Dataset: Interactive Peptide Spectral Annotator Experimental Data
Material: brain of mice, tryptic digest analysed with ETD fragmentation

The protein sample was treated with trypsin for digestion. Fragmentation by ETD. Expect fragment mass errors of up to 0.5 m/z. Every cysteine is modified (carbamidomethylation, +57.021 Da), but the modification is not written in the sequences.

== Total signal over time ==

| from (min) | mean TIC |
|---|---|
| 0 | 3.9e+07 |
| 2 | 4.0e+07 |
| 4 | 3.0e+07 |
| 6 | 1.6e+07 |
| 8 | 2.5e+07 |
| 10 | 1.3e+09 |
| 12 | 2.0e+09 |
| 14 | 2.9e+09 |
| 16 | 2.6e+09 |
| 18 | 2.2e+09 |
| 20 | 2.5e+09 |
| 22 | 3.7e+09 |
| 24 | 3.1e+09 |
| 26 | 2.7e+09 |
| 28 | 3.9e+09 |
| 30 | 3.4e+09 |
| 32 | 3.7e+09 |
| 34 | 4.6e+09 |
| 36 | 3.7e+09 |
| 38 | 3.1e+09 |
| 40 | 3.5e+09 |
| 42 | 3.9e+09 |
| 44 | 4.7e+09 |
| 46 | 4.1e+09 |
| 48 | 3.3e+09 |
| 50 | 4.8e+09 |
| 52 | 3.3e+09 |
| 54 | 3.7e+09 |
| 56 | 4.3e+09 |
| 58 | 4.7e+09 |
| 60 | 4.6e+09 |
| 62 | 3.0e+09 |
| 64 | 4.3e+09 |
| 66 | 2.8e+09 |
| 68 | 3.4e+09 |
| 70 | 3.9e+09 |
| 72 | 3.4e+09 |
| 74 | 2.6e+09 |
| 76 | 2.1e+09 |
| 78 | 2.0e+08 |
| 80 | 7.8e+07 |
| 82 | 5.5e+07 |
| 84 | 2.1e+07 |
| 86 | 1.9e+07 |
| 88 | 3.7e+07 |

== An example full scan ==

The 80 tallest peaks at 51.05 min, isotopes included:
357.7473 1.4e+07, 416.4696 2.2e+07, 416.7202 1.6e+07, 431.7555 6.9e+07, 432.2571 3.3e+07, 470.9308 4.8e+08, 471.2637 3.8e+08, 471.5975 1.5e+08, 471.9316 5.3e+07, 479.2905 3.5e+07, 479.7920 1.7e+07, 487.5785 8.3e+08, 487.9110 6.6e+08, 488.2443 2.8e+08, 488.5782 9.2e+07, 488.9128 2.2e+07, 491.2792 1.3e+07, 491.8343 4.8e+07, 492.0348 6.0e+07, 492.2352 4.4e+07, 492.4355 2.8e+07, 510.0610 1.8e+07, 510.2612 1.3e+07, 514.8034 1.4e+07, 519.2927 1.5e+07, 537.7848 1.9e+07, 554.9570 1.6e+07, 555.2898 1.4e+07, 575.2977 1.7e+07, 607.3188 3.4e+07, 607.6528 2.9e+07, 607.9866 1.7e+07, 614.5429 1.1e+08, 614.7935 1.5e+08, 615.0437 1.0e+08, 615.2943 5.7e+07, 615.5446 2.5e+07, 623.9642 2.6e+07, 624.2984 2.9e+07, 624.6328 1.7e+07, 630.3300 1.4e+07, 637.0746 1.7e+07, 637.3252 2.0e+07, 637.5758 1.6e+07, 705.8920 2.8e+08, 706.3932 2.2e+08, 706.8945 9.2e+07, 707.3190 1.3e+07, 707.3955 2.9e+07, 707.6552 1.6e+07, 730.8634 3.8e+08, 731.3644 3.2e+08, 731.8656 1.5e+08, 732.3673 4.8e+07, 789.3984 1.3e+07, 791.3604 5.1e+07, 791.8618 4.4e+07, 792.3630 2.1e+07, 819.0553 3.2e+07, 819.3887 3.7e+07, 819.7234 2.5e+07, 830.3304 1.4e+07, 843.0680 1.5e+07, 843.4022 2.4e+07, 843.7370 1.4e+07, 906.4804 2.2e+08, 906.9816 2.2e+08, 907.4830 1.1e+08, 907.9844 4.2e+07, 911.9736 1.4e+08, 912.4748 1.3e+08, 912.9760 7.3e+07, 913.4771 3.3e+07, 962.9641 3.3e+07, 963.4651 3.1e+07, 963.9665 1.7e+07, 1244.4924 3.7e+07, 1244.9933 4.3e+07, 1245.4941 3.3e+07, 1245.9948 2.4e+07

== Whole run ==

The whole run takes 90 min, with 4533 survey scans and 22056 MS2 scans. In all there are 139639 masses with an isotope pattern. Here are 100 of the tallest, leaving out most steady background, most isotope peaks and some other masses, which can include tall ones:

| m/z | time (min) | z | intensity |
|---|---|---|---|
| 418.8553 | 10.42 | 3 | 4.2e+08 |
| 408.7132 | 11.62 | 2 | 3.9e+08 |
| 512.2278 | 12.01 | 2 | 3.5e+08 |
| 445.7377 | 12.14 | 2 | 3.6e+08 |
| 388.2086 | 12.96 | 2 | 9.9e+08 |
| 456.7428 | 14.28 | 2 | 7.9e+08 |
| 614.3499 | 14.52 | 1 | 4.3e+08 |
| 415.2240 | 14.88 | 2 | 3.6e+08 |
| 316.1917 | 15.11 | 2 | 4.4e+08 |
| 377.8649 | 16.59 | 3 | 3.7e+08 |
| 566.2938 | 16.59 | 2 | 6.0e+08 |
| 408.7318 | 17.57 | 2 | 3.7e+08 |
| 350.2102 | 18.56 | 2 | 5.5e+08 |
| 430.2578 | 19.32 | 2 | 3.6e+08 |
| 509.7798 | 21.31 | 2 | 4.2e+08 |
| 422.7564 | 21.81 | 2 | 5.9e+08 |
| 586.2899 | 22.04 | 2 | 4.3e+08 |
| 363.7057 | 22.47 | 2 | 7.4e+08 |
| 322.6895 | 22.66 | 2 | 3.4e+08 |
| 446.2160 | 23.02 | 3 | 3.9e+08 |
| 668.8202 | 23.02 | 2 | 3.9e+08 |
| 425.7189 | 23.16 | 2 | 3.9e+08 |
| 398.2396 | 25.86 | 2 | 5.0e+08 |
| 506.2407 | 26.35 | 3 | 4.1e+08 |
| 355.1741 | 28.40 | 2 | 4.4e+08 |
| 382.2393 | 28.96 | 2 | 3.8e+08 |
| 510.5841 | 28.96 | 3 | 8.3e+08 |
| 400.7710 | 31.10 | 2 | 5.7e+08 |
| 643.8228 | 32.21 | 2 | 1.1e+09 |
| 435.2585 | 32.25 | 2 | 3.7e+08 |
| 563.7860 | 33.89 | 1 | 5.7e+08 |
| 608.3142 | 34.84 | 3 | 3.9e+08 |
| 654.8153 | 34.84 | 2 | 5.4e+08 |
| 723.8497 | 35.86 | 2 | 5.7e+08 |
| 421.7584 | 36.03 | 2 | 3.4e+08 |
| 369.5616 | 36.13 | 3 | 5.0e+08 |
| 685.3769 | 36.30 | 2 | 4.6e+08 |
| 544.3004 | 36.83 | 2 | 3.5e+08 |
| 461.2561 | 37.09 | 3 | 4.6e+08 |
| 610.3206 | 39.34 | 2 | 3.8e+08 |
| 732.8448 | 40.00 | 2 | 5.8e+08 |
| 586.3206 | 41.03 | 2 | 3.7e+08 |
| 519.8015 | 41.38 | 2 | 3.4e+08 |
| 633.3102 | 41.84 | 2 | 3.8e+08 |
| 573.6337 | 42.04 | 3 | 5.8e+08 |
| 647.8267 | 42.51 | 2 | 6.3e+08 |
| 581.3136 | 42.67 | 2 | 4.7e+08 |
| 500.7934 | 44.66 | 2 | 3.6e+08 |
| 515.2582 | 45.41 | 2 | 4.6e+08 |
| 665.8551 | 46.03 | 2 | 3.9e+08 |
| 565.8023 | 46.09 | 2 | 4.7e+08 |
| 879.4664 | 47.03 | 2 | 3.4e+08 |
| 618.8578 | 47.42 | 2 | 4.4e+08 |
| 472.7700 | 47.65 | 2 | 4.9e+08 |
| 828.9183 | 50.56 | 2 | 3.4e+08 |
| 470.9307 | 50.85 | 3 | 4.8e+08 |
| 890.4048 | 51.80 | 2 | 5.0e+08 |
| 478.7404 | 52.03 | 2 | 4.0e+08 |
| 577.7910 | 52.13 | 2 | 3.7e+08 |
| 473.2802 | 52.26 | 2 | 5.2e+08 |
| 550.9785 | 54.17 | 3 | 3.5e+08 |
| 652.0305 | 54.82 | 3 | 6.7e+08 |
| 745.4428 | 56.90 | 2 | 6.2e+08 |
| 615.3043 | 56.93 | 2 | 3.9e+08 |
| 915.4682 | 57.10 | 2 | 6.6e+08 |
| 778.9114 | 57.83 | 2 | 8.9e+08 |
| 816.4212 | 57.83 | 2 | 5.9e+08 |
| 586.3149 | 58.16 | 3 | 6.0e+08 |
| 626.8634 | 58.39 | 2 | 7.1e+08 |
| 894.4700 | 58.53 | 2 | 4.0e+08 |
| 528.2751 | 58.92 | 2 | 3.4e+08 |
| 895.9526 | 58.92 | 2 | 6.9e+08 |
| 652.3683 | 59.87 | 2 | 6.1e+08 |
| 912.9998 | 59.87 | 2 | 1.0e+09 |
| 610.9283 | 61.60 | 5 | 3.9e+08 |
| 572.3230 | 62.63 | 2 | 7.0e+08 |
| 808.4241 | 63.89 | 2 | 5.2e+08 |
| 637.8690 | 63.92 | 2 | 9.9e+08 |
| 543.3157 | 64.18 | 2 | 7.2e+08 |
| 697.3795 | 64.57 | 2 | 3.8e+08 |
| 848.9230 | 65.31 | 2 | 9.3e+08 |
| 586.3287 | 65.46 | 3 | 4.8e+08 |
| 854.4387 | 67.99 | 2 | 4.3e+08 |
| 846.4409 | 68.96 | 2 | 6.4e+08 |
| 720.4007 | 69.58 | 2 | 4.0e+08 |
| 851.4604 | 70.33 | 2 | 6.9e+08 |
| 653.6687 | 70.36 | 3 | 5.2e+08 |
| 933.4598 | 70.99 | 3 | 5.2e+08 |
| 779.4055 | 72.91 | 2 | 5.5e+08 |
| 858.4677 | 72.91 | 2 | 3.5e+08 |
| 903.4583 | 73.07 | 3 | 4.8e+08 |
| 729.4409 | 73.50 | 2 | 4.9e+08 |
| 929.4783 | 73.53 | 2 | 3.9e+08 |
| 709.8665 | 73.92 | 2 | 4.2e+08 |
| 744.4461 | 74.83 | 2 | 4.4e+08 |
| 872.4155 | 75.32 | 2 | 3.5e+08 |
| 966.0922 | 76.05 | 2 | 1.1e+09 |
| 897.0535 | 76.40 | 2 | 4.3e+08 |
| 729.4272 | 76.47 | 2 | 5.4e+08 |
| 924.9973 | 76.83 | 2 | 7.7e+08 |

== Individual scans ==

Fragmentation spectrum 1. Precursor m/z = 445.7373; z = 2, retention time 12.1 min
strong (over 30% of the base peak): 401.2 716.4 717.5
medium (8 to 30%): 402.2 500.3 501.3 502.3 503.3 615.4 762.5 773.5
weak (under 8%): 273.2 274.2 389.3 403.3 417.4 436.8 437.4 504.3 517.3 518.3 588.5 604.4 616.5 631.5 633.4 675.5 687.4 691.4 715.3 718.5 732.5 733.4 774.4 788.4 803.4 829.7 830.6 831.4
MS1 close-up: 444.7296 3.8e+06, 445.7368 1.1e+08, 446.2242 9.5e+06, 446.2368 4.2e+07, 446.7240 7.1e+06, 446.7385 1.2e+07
Ranking:
  TGTLTQNR - 99%
Protein: Sodium/potassium-transporting ATPase subunit alpha-1 (Atp1a1, Q8VDN2) (or a close relative)
Fragment annotation: z2 at 273.2, z3 at 401.2, z4 at 502.3, z5 at 615.4, z6 at 716.4, z7 at 773.5

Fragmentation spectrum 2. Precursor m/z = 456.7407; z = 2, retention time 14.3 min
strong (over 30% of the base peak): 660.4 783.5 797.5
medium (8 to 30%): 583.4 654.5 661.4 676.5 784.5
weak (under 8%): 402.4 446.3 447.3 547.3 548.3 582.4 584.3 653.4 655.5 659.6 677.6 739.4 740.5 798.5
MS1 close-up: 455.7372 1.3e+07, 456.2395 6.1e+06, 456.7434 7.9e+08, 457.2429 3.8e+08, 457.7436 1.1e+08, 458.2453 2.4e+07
Ranking:
  VHLTDAEK - 99%
Protein: Beta-globin (Hbb-bs, A8DUK4) (or a close relative)
Fragment annotation: z4 at 446.3, z5 at 547.3, z6 at 660.4, z7 at 797.5, c5 at 583.4, c6 at 654.5, c7 at 783.5

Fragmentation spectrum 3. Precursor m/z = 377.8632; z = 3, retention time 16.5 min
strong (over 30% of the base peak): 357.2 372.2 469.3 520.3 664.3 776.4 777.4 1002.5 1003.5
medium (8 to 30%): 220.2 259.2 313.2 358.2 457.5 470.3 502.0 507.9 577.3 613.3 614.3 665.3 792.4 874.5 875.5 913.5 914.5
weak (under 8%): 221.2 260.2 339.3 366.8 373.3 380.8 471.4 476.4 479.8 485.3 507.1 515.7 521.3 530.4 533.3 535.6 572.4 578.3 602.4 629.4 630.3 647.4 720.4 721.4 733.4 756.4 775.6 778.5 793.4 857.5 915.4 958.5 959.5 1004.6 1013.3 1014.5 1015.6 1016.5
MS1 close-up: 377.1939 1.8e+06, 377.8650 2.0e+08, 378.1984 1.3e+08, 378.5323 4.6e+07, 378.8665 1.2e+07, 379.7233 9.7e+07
Ranking:
  TTHYGSLPQK - 99%
Protein: Isoform 4 of Myelin basic protein (Mbp, P04370-4) (or a close relative)
Fragment annotation: z2 at 259.2, z4 at 469.3, z6 at 613.3, z7 at 776.4, z8 at 913.5, z8²⁺ at 457.5, z9 at 1014.5, z9²⁺ at 507.9, c2 at 220.2, c3 at 357.2, c4 at 520.3, c5 at 577.3, c6 at 664.3, c7 at 777.4, c8 at 874.5, c9 at 1002.5, c9²⁺ at 502.0

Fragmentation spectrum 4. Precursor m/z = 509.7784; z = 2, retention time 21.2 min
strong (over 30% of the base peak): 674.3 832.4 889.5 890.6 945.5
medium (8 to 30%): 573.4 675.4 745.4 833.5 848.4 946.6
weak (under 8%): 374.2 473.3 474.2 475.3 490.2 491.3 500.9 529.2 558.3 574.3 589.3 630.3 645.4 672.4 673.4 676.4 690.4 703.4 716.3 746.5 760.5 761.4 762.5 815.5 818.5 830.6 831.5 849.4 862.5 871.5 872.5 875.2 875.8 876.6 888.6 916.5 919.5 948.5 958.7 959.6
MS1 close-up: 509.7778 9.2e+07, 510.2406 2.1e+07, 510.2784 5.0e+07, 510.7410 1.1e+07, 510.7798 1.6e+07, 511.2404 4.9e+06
Ranking:
  GLSATVTGGQK - 99%
Protein: Myelin proteolipid protein (Plp1, P60202)
Fragment annotation: z5 at 474.2, z6 at 573.4, z7 at 674.3, z8 at 745.4, z9 at 832.4, z10 at 945.5, c10 at 889.5

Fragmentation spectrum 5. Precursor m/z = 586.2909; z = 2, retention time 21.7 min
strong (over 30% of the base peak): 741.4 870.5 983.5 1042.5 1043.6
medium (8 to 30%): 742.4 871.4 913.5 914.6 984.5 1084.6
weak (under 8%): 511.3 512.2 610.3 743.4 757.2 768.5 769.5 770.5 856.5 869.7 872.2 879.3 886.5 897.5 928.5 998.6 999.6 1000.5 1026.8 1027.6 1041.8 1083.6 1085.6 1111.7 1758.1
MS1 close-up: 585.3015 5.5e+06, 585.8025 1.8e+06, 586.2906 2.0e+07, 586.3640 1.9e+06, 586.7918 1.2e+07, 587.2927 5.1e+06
Ranking:
  ATLEMVNHEK - 99%
Protein: Neurofilament medium polypeptide (Nefm, P08553)
Fragment annotation: z4 at 511.3, z5 at 610.3, z6 at 741.4, z7 at 870.5, z8 at 983.5, z9 at 1084.6, c8 at 913.5, c9 at 1042.5

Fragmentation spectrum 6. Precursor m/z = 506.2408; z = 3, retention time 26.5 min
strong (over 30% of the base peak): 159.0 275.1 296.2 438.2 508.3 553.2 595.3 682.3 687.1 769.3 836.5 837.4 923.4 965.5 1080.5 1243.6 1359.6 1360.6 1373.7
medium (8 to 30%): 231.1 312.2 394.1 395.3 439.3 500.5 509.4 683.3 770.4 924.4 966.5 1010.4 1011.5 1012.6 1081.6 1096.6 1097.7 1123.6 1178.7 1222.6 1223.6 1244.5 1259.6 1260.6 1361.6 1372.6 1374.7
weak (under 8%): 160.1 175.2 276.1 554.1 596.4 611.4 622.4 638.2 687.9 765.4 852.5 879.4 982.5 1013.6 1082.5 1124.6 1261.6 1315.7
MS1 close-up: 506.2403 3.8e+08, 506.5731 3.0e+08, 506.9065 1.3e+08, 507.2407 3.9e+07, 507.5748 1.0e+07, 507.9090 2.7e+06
Ranking:
  QEYDESGPSIVHR - 99%
Protein: Actin, cytoplasmic 2 (Actg1, P63260) (or a close relative)
Fragment annotation: z1 at 159.0, z2 at 296.2, z3 at 395.3, z4 at 508.3, z5 at 595.3, z8 at 836.5, z9 at 965.5, z10 at 1080.5, z11 at 1243.6, z12 at 1372.6, z12²⁺ at 687.1, c2 at 275.1, c3 at 438.2, c4 at 553.2, c5 at 682.3, c6 at 769.3, c8 at 923.4, c9 at 1010.4, c10 at 1123.6, c11 at 1222.6, c12 at 1359.6

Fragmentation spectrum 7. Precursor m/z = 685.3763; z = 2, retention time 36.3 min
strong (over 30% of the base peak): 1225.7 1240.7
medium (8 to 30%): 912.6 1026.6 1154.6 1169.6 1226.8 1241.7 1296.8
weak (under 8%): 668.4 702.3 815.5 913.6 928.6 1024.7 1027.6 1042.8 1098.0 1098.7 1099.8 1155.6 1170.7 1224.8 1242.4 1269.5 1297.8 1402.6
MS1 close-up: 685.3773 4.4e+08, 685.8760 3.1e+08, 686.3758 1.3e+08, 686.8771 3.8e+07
Ranking:
  GAAQNIIPASTGAAK - 99%
Protein: Glyceraldehyde-3-phosphate dehydrogenase (Gapdh, P16858)
Fragment annotation: z10 at 912.6, z11 at 1026.6, z12 at 1154.6, z13 at 1225.7, z14 at 1296.8, c12 at 1098.7, c13 at 1169.6, c14 at 1240.7

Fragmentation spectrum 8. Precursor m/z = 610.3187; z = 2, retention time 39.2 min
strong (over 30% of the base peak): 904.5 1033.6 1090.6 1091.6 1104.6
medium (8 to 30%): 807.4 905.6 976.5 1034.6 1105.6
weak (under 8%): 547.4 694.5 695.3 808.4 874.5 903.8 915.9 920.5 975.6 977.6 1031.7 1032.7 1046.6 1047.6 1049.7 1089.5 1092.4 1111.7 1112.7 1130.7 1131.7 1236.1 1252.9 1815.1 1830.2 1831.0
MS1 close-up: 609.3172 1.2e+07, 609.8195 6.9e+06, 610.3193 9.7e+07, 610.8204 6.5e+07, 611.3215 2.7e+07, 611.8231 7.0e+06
Ranking:
  VAEIPFNSTNK - 99%
Protein: Sodium/potassium-transporting ATPase subunit alpha-2 (Atp1a2, Q6PIE5) (or a close relative)
Fragment annotation: z5 at 547.4, z6 at 694.5, z8 at 904.5, z9 at 1033.6, z10 at 1104.6, c9 at 976.5, c10 at 1090.6

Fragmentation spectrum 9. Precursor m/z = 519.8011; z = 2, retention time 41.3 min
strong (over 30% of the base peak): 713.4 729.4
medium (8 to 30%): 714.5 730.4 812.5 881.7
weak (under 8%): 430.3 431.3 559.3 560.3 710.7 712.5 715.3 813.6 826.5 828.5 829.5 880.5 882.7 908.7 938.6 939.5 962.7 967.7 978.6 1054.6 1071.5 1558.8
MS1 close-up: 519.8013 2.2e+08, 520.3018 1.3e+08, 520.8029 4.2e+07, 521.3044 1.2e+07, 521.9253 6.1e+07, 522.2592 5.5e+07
Ranking:
  IPVGPETLGR - 99%
Protein: ATP synthase F(1) complex catalytic subunit beta, mitochondrial (Atp5f1b, P56480)
Fragment annotation: z4 at 430.3, z5 at 559.3, z7 at 713.4, z8 at 812.5, c9 at 881.7

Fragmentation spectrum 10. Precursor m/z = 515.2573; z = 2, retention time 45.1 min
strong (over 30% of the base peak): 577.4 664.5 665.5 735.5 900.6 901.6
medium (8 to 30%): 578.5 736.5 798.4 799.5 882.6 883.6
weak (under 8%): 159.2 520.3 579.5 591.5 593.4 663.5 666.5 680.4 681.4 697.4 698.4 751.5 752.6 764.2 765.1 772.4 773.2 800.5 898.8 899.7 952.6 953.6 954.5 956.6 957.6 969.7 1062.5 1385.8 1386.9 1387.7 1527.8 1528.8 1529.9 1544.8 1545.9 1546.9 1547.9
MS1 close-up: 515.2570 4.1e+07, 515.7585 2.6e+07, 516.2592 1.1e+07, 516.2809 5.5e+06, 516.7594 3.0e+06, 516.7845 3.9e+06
Ranking:
  MFASFPTTK - 99%
Protein: Alpha globin 1 (Hba-a1, Q91VB8)
Fragment annotation: z5 at 577.4, z6 at 664.5, z7 at 735.5, z8 at 882.6, c6 at 698.4, c7 at 799.5, c8 at 900.6

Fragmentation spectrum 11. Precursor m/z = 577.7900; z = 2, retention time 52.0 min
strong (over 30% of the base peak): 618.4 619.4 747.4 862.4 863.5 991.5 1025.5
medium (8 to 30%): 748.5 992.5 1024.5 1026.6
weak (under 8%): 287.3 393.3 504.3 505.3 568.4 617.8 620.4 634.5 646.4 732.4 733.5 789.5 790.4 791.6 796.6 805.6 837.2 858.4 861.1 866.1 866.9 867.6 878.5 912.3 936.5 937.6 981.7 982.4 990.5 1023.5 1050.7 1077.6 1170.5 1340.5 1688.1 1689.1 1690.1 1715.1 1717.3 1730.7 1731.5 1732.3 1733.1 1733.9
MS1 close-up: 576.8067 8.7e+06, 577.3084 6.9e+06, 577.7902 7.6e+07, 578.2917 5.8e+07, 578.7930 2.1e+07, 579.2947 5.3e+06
Ranking:
  FEDENFILK - 99%
Protein: Peptidyl-prolyl cis-trans isomerase A (Ppia, P17742)
Fragment annotation: z4 at 504.3, z5 at 618.4, z6 at 747.4, z7 at 862.4, z8 at 991.5, c7 at 912.3, c8 at 1025.5

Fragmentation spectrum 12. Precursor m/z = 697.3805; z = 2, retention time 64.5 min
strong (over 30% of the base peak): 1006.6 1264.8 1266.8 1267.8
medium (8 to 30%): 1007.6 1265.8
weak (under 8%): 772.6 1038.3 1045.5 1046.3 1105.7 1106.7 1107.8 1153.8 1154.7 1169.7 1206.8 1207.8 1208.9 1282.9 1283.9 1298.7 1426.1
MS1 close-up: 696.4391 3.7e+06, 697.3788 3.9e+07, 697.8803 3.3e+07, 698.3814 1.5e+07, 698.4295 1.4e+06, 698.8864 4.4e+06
Ranking:
  (pyro)-QLFHPEQLITGK - 99%
Protein: Tubulin alpha-1A chain (Tuba1a, P68369) (or a close relative)
Fragment annotation: z7 at 772.6, z9 at 1006.6, z10 at 1153.8, z11 at 1266.8, c9 at 1106.7, c11 at 1264.8

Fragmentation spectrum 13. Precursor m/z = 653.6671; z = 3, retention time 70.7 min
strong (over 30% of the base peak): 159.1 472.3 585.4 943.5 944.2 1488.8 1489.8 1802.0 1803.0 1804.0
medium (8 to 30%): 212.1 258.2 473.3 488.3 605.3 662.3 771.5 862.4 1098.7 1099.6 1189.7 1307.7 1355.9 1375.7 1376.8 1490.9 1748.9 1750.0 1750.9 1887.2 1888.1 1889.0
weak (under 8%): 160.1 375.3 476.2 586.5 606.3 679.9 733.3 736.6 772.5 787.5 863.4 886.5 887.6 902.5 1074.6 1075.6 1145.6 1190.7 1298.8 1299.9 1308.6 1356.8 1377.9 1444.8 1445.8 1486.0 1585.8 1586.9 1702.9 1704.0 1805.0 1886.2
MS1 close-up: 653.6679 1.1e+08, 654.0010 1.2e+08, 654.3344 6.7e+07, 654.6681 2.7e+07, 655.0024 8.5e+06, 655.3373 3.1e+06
Ranking:
  GHYTEGAELVDSVLDVVR - 99%
Protein: Tubulin beta-4B chain (Tubb4b, P68372) (or a close relative)
Fragment annotation: z1 at 159.1, z2 at 258.2, z4 at 472.3, z5 at 585.4, z7 at 771.5, z8 at 886.5, z10 at 1098.7, z12 at 1298.8, z13 at 1355.9, z15 at 1585.8, z16 at 1748.9, z17²⁺ at 943.5, c2 at 212.1, c3 at 375.3, c4 at 476.2, c5 at 605.3, c6 at 662.3, c7 at 733.3, c8 at 862.4, c10 at 1074.6, c11 at 1189.7, c13 at 1375.7, c14 at 1488.8, c16 at 1702.9, c17 at 1802.0, y4 or c9²⁺ at 488.3

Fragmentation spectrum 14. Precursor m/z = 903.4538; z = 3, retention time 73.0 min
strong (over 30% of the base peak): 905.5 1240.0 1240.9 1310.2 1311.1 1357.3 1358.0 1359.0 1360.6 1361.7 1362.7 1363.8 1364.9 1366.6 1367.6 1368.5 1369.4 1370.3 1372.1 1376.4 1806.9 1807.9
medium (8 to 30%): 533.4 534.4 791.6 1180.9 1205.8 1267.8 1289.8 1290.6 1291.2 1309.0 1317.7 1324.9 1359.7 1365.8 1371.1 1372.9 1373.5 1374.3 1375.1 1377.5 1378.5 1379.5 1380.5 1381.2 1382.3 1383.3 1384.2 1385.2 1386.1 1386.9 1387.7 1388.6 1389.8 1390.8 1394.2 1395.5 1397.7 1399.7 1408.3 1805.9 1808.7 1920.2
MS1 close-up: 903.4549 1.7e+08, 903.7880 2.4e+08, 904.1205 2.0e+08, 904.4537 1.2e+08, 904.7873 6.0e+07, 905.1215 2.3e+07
Ranking:
  LTTPTYGDLNHLVSATMSGVTTCLR - 90%
Protein: Tubulin beta-4A chain (Tubb4a, Q9D6F9) (or a close relative)
Fragment annotation: z4 at 533.4, z12 at 1267.8, z13 at 1366.6, z23²⁺ at 1240.0, z24²⁺ at 1290.6, c18 at 1920.2

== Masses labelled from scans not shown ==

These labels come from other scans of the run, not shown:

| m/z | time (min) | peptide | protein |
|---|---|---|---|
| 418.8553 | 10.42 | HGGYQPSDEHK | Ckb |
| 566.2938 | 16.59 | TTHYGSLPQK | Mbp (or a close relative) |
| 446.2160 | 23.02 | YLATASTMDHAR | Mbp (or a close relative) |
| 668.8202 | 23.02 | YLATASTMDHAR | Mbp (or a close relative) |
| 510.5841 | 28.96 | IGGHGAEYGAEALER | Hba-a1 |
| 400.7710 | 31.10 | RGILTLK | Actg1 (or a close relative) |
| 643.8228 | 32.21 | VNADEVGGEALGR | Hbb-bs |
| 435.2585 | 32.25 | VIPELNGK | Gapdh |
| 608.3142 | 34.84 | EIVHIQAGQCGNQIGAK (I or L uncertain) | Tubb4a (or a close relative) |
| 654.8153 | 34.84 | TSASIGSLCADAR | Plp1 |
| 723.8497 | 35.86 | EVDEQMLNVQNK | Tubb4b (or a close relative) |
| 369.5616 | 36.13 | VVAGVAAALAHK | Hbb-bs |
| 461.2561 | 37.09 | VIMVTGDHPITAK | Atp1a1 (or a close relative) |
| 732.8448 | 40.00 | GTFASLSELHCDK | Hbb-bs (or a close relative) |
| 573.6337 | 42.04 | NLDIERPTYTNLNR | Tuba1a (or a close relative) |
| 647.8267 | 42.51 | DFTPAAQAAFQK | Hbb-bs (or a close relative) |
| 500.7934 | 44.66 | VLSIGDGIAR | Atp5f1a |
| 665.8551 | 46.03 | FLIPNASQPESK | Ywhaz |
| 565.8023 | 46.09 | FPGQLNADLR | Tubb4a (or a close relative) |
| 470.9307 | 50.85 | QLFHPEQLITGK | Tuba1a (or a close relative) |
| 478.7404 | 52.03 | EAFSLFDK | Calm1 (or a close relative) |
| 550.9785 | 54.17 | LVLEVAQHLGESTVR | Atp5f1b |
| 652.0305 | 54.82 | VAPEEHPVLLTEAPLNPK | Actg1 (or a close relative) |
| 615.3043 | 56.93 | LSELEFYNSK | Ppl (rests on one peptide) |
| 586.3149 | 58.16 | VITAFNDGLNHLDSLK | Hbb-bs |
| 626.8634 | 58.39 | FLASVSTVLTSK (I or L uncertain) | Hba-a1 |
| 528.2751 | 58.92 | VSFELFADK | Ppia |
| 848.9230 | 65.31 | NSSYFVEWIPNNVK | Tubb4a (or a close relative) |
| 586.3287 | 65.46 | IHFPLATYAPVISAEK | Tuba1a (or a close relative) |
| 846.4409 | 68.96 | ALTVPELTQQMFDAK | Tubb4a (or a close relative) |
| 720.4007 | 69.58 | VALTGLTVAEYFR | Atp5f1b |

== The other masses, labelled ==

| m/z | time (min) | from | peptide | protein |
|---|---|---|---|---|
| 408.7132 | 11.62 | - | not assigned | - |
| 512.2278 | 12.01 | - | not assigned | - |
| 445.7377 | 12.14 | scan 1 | TGTLTQNR | Atp1a1 (or a close relative) |
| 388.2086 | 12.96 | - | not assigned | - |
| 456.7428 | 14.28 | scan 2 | VHLTDAEK | Hbb-bs (or a close relative) |
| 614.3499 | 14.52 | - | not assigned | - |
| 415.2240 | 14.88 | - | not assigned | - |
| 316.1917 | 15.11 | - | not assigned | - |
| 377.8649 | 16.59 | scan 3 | TTHYGSLPQK | Mbp (or a close relative) |
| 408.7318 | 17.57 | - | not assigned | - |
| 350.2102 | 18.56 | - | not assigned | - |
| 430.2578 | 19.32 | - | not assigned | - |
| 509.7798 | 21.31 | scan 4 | GLSATVTGGQK | Plp1 |
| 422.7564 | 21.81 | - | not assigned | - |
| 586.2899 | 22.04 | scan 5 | ATLEMVNHEK | Nefm |
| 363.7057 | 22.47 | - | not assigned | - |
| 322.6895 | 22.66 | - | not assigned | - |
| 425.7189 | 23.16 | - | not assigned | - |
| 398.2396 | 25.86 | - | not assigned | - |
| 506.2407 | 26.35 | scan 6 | QEYDESGPSIVHR | Actg1 (or a close relative) |
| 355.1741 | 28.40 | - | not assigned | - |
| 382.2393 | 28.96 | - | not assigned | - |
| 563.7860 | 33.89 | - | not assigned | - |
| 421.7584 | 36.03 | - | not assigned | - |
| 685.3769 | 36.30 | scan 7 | GAAQNIIPASTGAAK | Gapdh |
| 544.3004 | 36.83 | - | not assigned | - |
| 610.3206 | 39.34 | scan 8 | VAEIPFNSTNK | Atp1a2 (or a close relative) |
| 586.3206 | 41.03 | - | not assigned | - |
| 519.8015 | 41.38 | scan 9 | IPVGPETLGR | Atp5f1b |
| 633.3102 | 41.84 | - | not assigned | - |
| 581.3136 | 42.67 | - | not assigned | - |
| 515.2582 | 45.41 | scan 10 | MFASFPTTK | Hba-a1 |
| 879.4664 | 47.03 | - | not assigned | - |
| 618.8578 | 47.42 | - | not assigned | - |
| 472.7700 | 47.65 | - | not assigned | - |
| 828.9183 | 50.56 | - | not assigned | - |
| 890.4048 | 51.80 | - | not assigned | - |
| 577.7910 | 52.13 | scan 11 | FEDENFILK | Ppia |
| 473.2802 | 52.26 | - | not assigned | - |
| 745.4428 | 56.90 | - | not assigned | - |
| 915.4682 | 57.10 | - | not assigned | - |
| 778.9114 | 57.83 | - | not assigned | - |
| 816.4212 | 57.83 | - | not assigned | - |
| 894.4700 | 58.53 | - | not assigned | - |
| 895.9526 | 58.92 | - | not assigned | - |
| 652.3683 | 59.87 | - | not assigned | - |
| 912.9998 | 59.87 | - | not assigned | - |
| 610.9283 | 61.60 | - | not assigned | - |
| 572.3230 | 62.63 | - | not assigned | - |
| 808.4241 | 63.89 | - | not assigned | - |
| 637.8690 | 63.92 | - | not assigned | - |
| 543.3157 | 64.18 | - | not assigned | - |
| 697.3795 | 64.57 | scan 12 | (pyro)-QLFHPEQLITGK | Tuba1a (or a close relative) |
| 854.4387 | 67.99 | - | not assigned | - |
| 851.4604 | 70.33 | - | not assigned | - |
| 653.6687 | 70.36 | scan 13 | GHYTEGAELVDSVLDVVR | Tubb4b (or a close relative) |
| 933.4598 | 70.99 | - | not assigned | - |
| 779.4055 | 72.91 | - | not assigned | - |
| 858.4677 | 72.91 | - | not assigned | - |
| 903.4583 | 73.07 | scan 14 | LTTPTYGDLNHLVSATMSGVTTCLR | Tubb4a (or a close relative) |
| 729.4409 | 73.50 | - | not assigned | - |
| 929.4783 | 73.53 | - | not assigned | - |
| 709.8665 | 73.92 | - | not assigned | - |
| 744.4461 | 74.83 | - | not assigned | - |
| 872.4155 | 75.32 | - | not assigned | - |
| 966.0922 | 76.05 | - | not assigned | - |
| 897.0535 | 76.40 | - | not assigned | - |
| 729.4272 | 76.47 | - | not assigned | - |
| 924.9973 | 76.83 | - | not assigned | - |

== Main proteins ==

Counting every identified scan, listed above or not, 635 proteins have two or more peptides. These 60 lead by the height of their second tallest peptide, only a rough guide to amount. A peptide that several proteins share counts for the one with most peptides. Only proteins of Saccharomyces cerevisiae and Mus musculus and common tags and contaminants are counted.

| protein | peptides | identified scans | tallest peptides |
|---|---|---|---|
| Isoform 4 of Myelin basic protein (Mbp, P04370-4) | 8 | 49 | 9.4e+08 8.9e+08 6.7e+08 |
| Beta-globin (Hbb-bs, A8DUK4) | 11 | 80 | 1.1e+09 7.9e+08 6.3e+08 |
| Alpha globin 1 (Hba-a1, Q91VB8) | 8 | 71 | 8.3e+08 7.1e+08 4.6e+08 |
| Tubulin beta-4A chain (Tubb4a, Q9D6F9) | 16 | 80 | 9.3e+08 6.4e+08 4.8e+08 |
| Actin, cytoplasmic 2 (Actg1, P63260) (or a close relative) | 16 | 95 | 6.7e+08 6.3e+08 5.7e+08 |
| Tubulin alpha-1A chain (Tuba1a, P68369) (or a close relative) | 19 | 78 | 6.0e+08 5.8e+08 4.8e+08 |
| Tubulin beta-4B chain (Tubb4b, P68372) | 3 | 10 | 5.7e+08 5.2e+08 1.9e+08 |
| ADP/ATP translocase 1 (Slc25a4, P48962) | 11 | 21 | 6.0e+08 4.8e+08 3.0e+08 |
| Myelin proteolipid protein (Plp1, P60202) | 5 | 8 | 5.4e+08 4.2e+08 2.4e+08 |
| Glyceraldehyde-3-phosphate dehydrogenase (Gapdh, P16858) | 12 | 57 | 4.6e+08 3.7e+08 2.5e+08 |
| Sodium/potassium-transporting ATPase subunit alpha-1 (Atp1a1, Q8VDN2) | 21 | 47 | 4.6e+08 3.6e+08 2.2e+08 |
| ATP synthase F(1) complex catalytic subunit beta, mitochondrial (Atp5f1b, P56480) | 19 | 47 | 4.0e+08 3.5e+08 3.4e+08 |
| Creatine kinase B-type (Ckb, Q04447) | 12 | 52 | 4.2e+08 3.4e+08 1.4e+08 |
| Peptidyl-prolyl cis-trans isomerase A (Ppia, P17742) | 3 | 4 | 3.7e+08 3.4e+08 4.6e+06 |
| 2',3'-cyclic-nucleotide 3'-phosphodiesterase (Cnp, P16330) | 18 | 31 | 3.5e+08 2.9e+08 2.5e+08 |
| 14-3-3 protein zeta/delta (Ywhaz, P63101) | 8 | 13 | 3.9e+08 2.9e+08 2.7e+08 |
| Dihydropyrimidinase-related protein 2 (Dpysl2, O08553) | 18 | 40 | 3.2e+08 2.8e+08 2.3e+08 |
| ATP synthase F(1) complex subunit alpha, mitochondrial (Atp5f1a, Q03265) | 16 | 28 | 3.6e+08 2.8e+08 2.5e+08 |
| Alpha-enolase (Eno1, P17182) | 12 | 31 | 2.8e+08 2.7e+08 1.7e+08 |
| Tubulin beta-2A chain (Tubb2a, Q7TMM9) | 5 | 17 | 3.1e+08 2.7e+08 2.0e+08 |
| Histone H4 (H4c1, P62806) | 6 | 12 | 3.0e+08 2.7e+08 2.7e+08 |
| Ubiquitin-ribosomal protein eS31 fusion protein (Rps27a, P62983) | 4 | 9 | 2.9e+08 2.6e+08 5.9e+07 |
| Non-selective voltage-gated ion channel VDAC1 (Vdac1, Q60932) | 11 | 28 | 2.5e+08 2.2e+08 1.7e+08 |
| Calmodulin-1 (Calm1, P0DP26) | 9 | 17 | 4.0e+08 2.2e+08 1.3e+08 |
| Sodium/potassium-transporting ATPase subunit beta-1 (Atp1b1, P14094) | 7 | 13 | 2.6e+08 2.2e+08 1.8e+08 |
| Brain acid soluble protein 1 (Basp1, Q91XV3) | 10 | 10 | 2.2e+08 2.1e+08 1.6e+08 |
| Sodium/potassium-transporting ATPase subunit alpha-3 (Atp1a3, Q6PIC6) | 21 | 65 | 2.1e+08 2.0e+08 1.8e+08 |
| Malate dehydrogenase, mitochondrial (Mdh2, P08249) | 10 | 26 | 2.1e+08 2.0e+08 2.0e+08 |
| Malate dehydrogenase, cytoplasmic (Mdh1, P14152) | 10 | 16 | 2.6e+08 1.9e+08 1.7e+08 |
| Heat shock cognate 71 kDa protein (Hspa8, P63017) | 18 | 39 | 1.9e+08 1.8e+08 1.7e+08 |
| Histone H2B type 1-C/E/G (H2bc4, Q6ZWY9) (or a close relative) | 3 | 10 | 7.6e+08 1.8e+08 9.8e+07 |
| Neurofilament medium polypeptide (Nefm, P08553) | 21 | 28 | 4.3e+08 1.7e+08 7.4e+07 |
| Syntaxin-binding protein 1 (Stxbp1, O08599) | 18 | 29 | 2.0e+08 1.6e+08 1.3e+08 |
| Aspartate aminotransferase, mitochondrial (Got2, P05202) | 14 | 28 | 1.7e+08 1.6e+08 1.4e+08 |
| Calcium/calmodulin-dependent protein kinase type II subunit alpha (Camk2a, P11798) | 16 | 29 | 3.2e+08 1.5e+08 1.4e+08 |
| Elongation factor 1-alpha 1 (Eef1a1, P10126) | 10 | 23 | 1.8e+08 1.5e+08 1.2e+08 |
| Guanine nucleotide-binding protein G(I)/G(S)/G(T) subunit beta-1 (Gnb1, P62874) | 8 | 16 | 2.1e+08 1.5e+08 8.7e+07 |
| Aconitate hydratase, mitochondrial (Aco2, Q99KI0) | 17 | 26 | 1.6e+08 1.4e+08 1.3e+08 |
| Phosphoglycerate mutase 1 (Pgam1, Q9DBJ1) | 9 | 18 | 1.5e+08 1.4e+08 1.3e+08 |
| Albumin (Alb, P07724) | 22 | 40 | 1.9e+08 1.3e+08 1.2e+08 |
| Excitatory amino acid transporter 2 (Slc1a2, P43006) | 10 | 23 | 1.9e+08 1.3e+08 1.3e+08 |
| Triosephosphate isomerase (Tpi1, P17751) | 9 | 18 | 1.5e+08 1.3e+08 1.1e+08 |
| Histone H1.2 (H1-2, P15864) (or a close relative) | 3 | 4 | 1.4e+08 1.3e+08 5.3e+07 |
| Pyruvate kinase PKM (Pkm, P52480) | 17 | 46 | 1.3e+08 1.2e+08 1.1e+08 |
| Fructose-bisphosphate aldolase A (Aldoa, P05064) | 15 | 42 | 2.6e+08 1.2e+08 1.2e+08 |
| Heat shock protein HSP 90-alpha (Hsp90aa1, P07901) | 14 | 22 | 2.6e+08 1.2e+08 9.0e+07 |
| Guanine nucleotide-binding protein G(o) subunit alpha (Gnao1, P18872) | 6 | 19 | 2.3e+08 1.2e+08 7.9e+07 |
| Tubulin beta-3 chain (Tubb3, Q9ERD7) | 5 | 11 | 1.5e+08 1.2e+08 1.1e+08 |
| 14-3-3 protein gamma (Ywhag, P61982) | 8 | 10 | 4.3e+08 1.2e+08 8.9e+07 |
| Phosphoglycerate kinase 1 (Pgk1, P09411) | 15 | 27 | 1.3e+08 1.1e+08 1.0e+08 |
| 14-3-3 protein epsilon (Ywhae, P62259) | 9 | 22 | 1.5e+08 1.1e+08 1.0e+08 |
| Ubiquitin carboxyl-terminal hydrolase isozyme L1 (Uchl1, Q9R0P9) | 9 | 18 | 1.2e+08 1.1e+08 1.0e+08 |
| Cytochrome c, somatic (Cycs, P62897) | 4 | 8 | 1.2e+08 1.1e+08 8.6e+07 |
| Beta-synuclein (Sncb, Q91ZZ3) | 3 | 7 | 1.3e+08 1.1e+08 1.8e+07 |
| Histone H2A type 2-A (Hist2h2aa1, Q6GSS7) (or a close relative) | 2 | 2 | 4.0e+08 1.1e+08 |
| Sodium/potassium-transporting ATPase subunit alpha-2 (Atp1a2, Q6PIE5) | 13 | 24 | 3.8e+08 1.0e+08 8.3e+07 |
| Thy-1 membrane glycoprotein (Thy1, P01831) | 3 | 7 | 1.9e+08 9.5e+07 1.2e+07 |
| Glucose-6-phosphate isomerase (Gpi, P06745) | 14 | 19 | 1.3e+08 9.3e+07 6.9e+07 |
| Gamma-enolase (Eno2, P17183) | 9 | 17 | 1.2e+08 9.3e+07 8.7e+07 |
| Aspartate aminotransferase, cytoplasmic (Got1, P05201) | 15 | 21 | 9.3e+07 9.1e+07 8.6e+07 |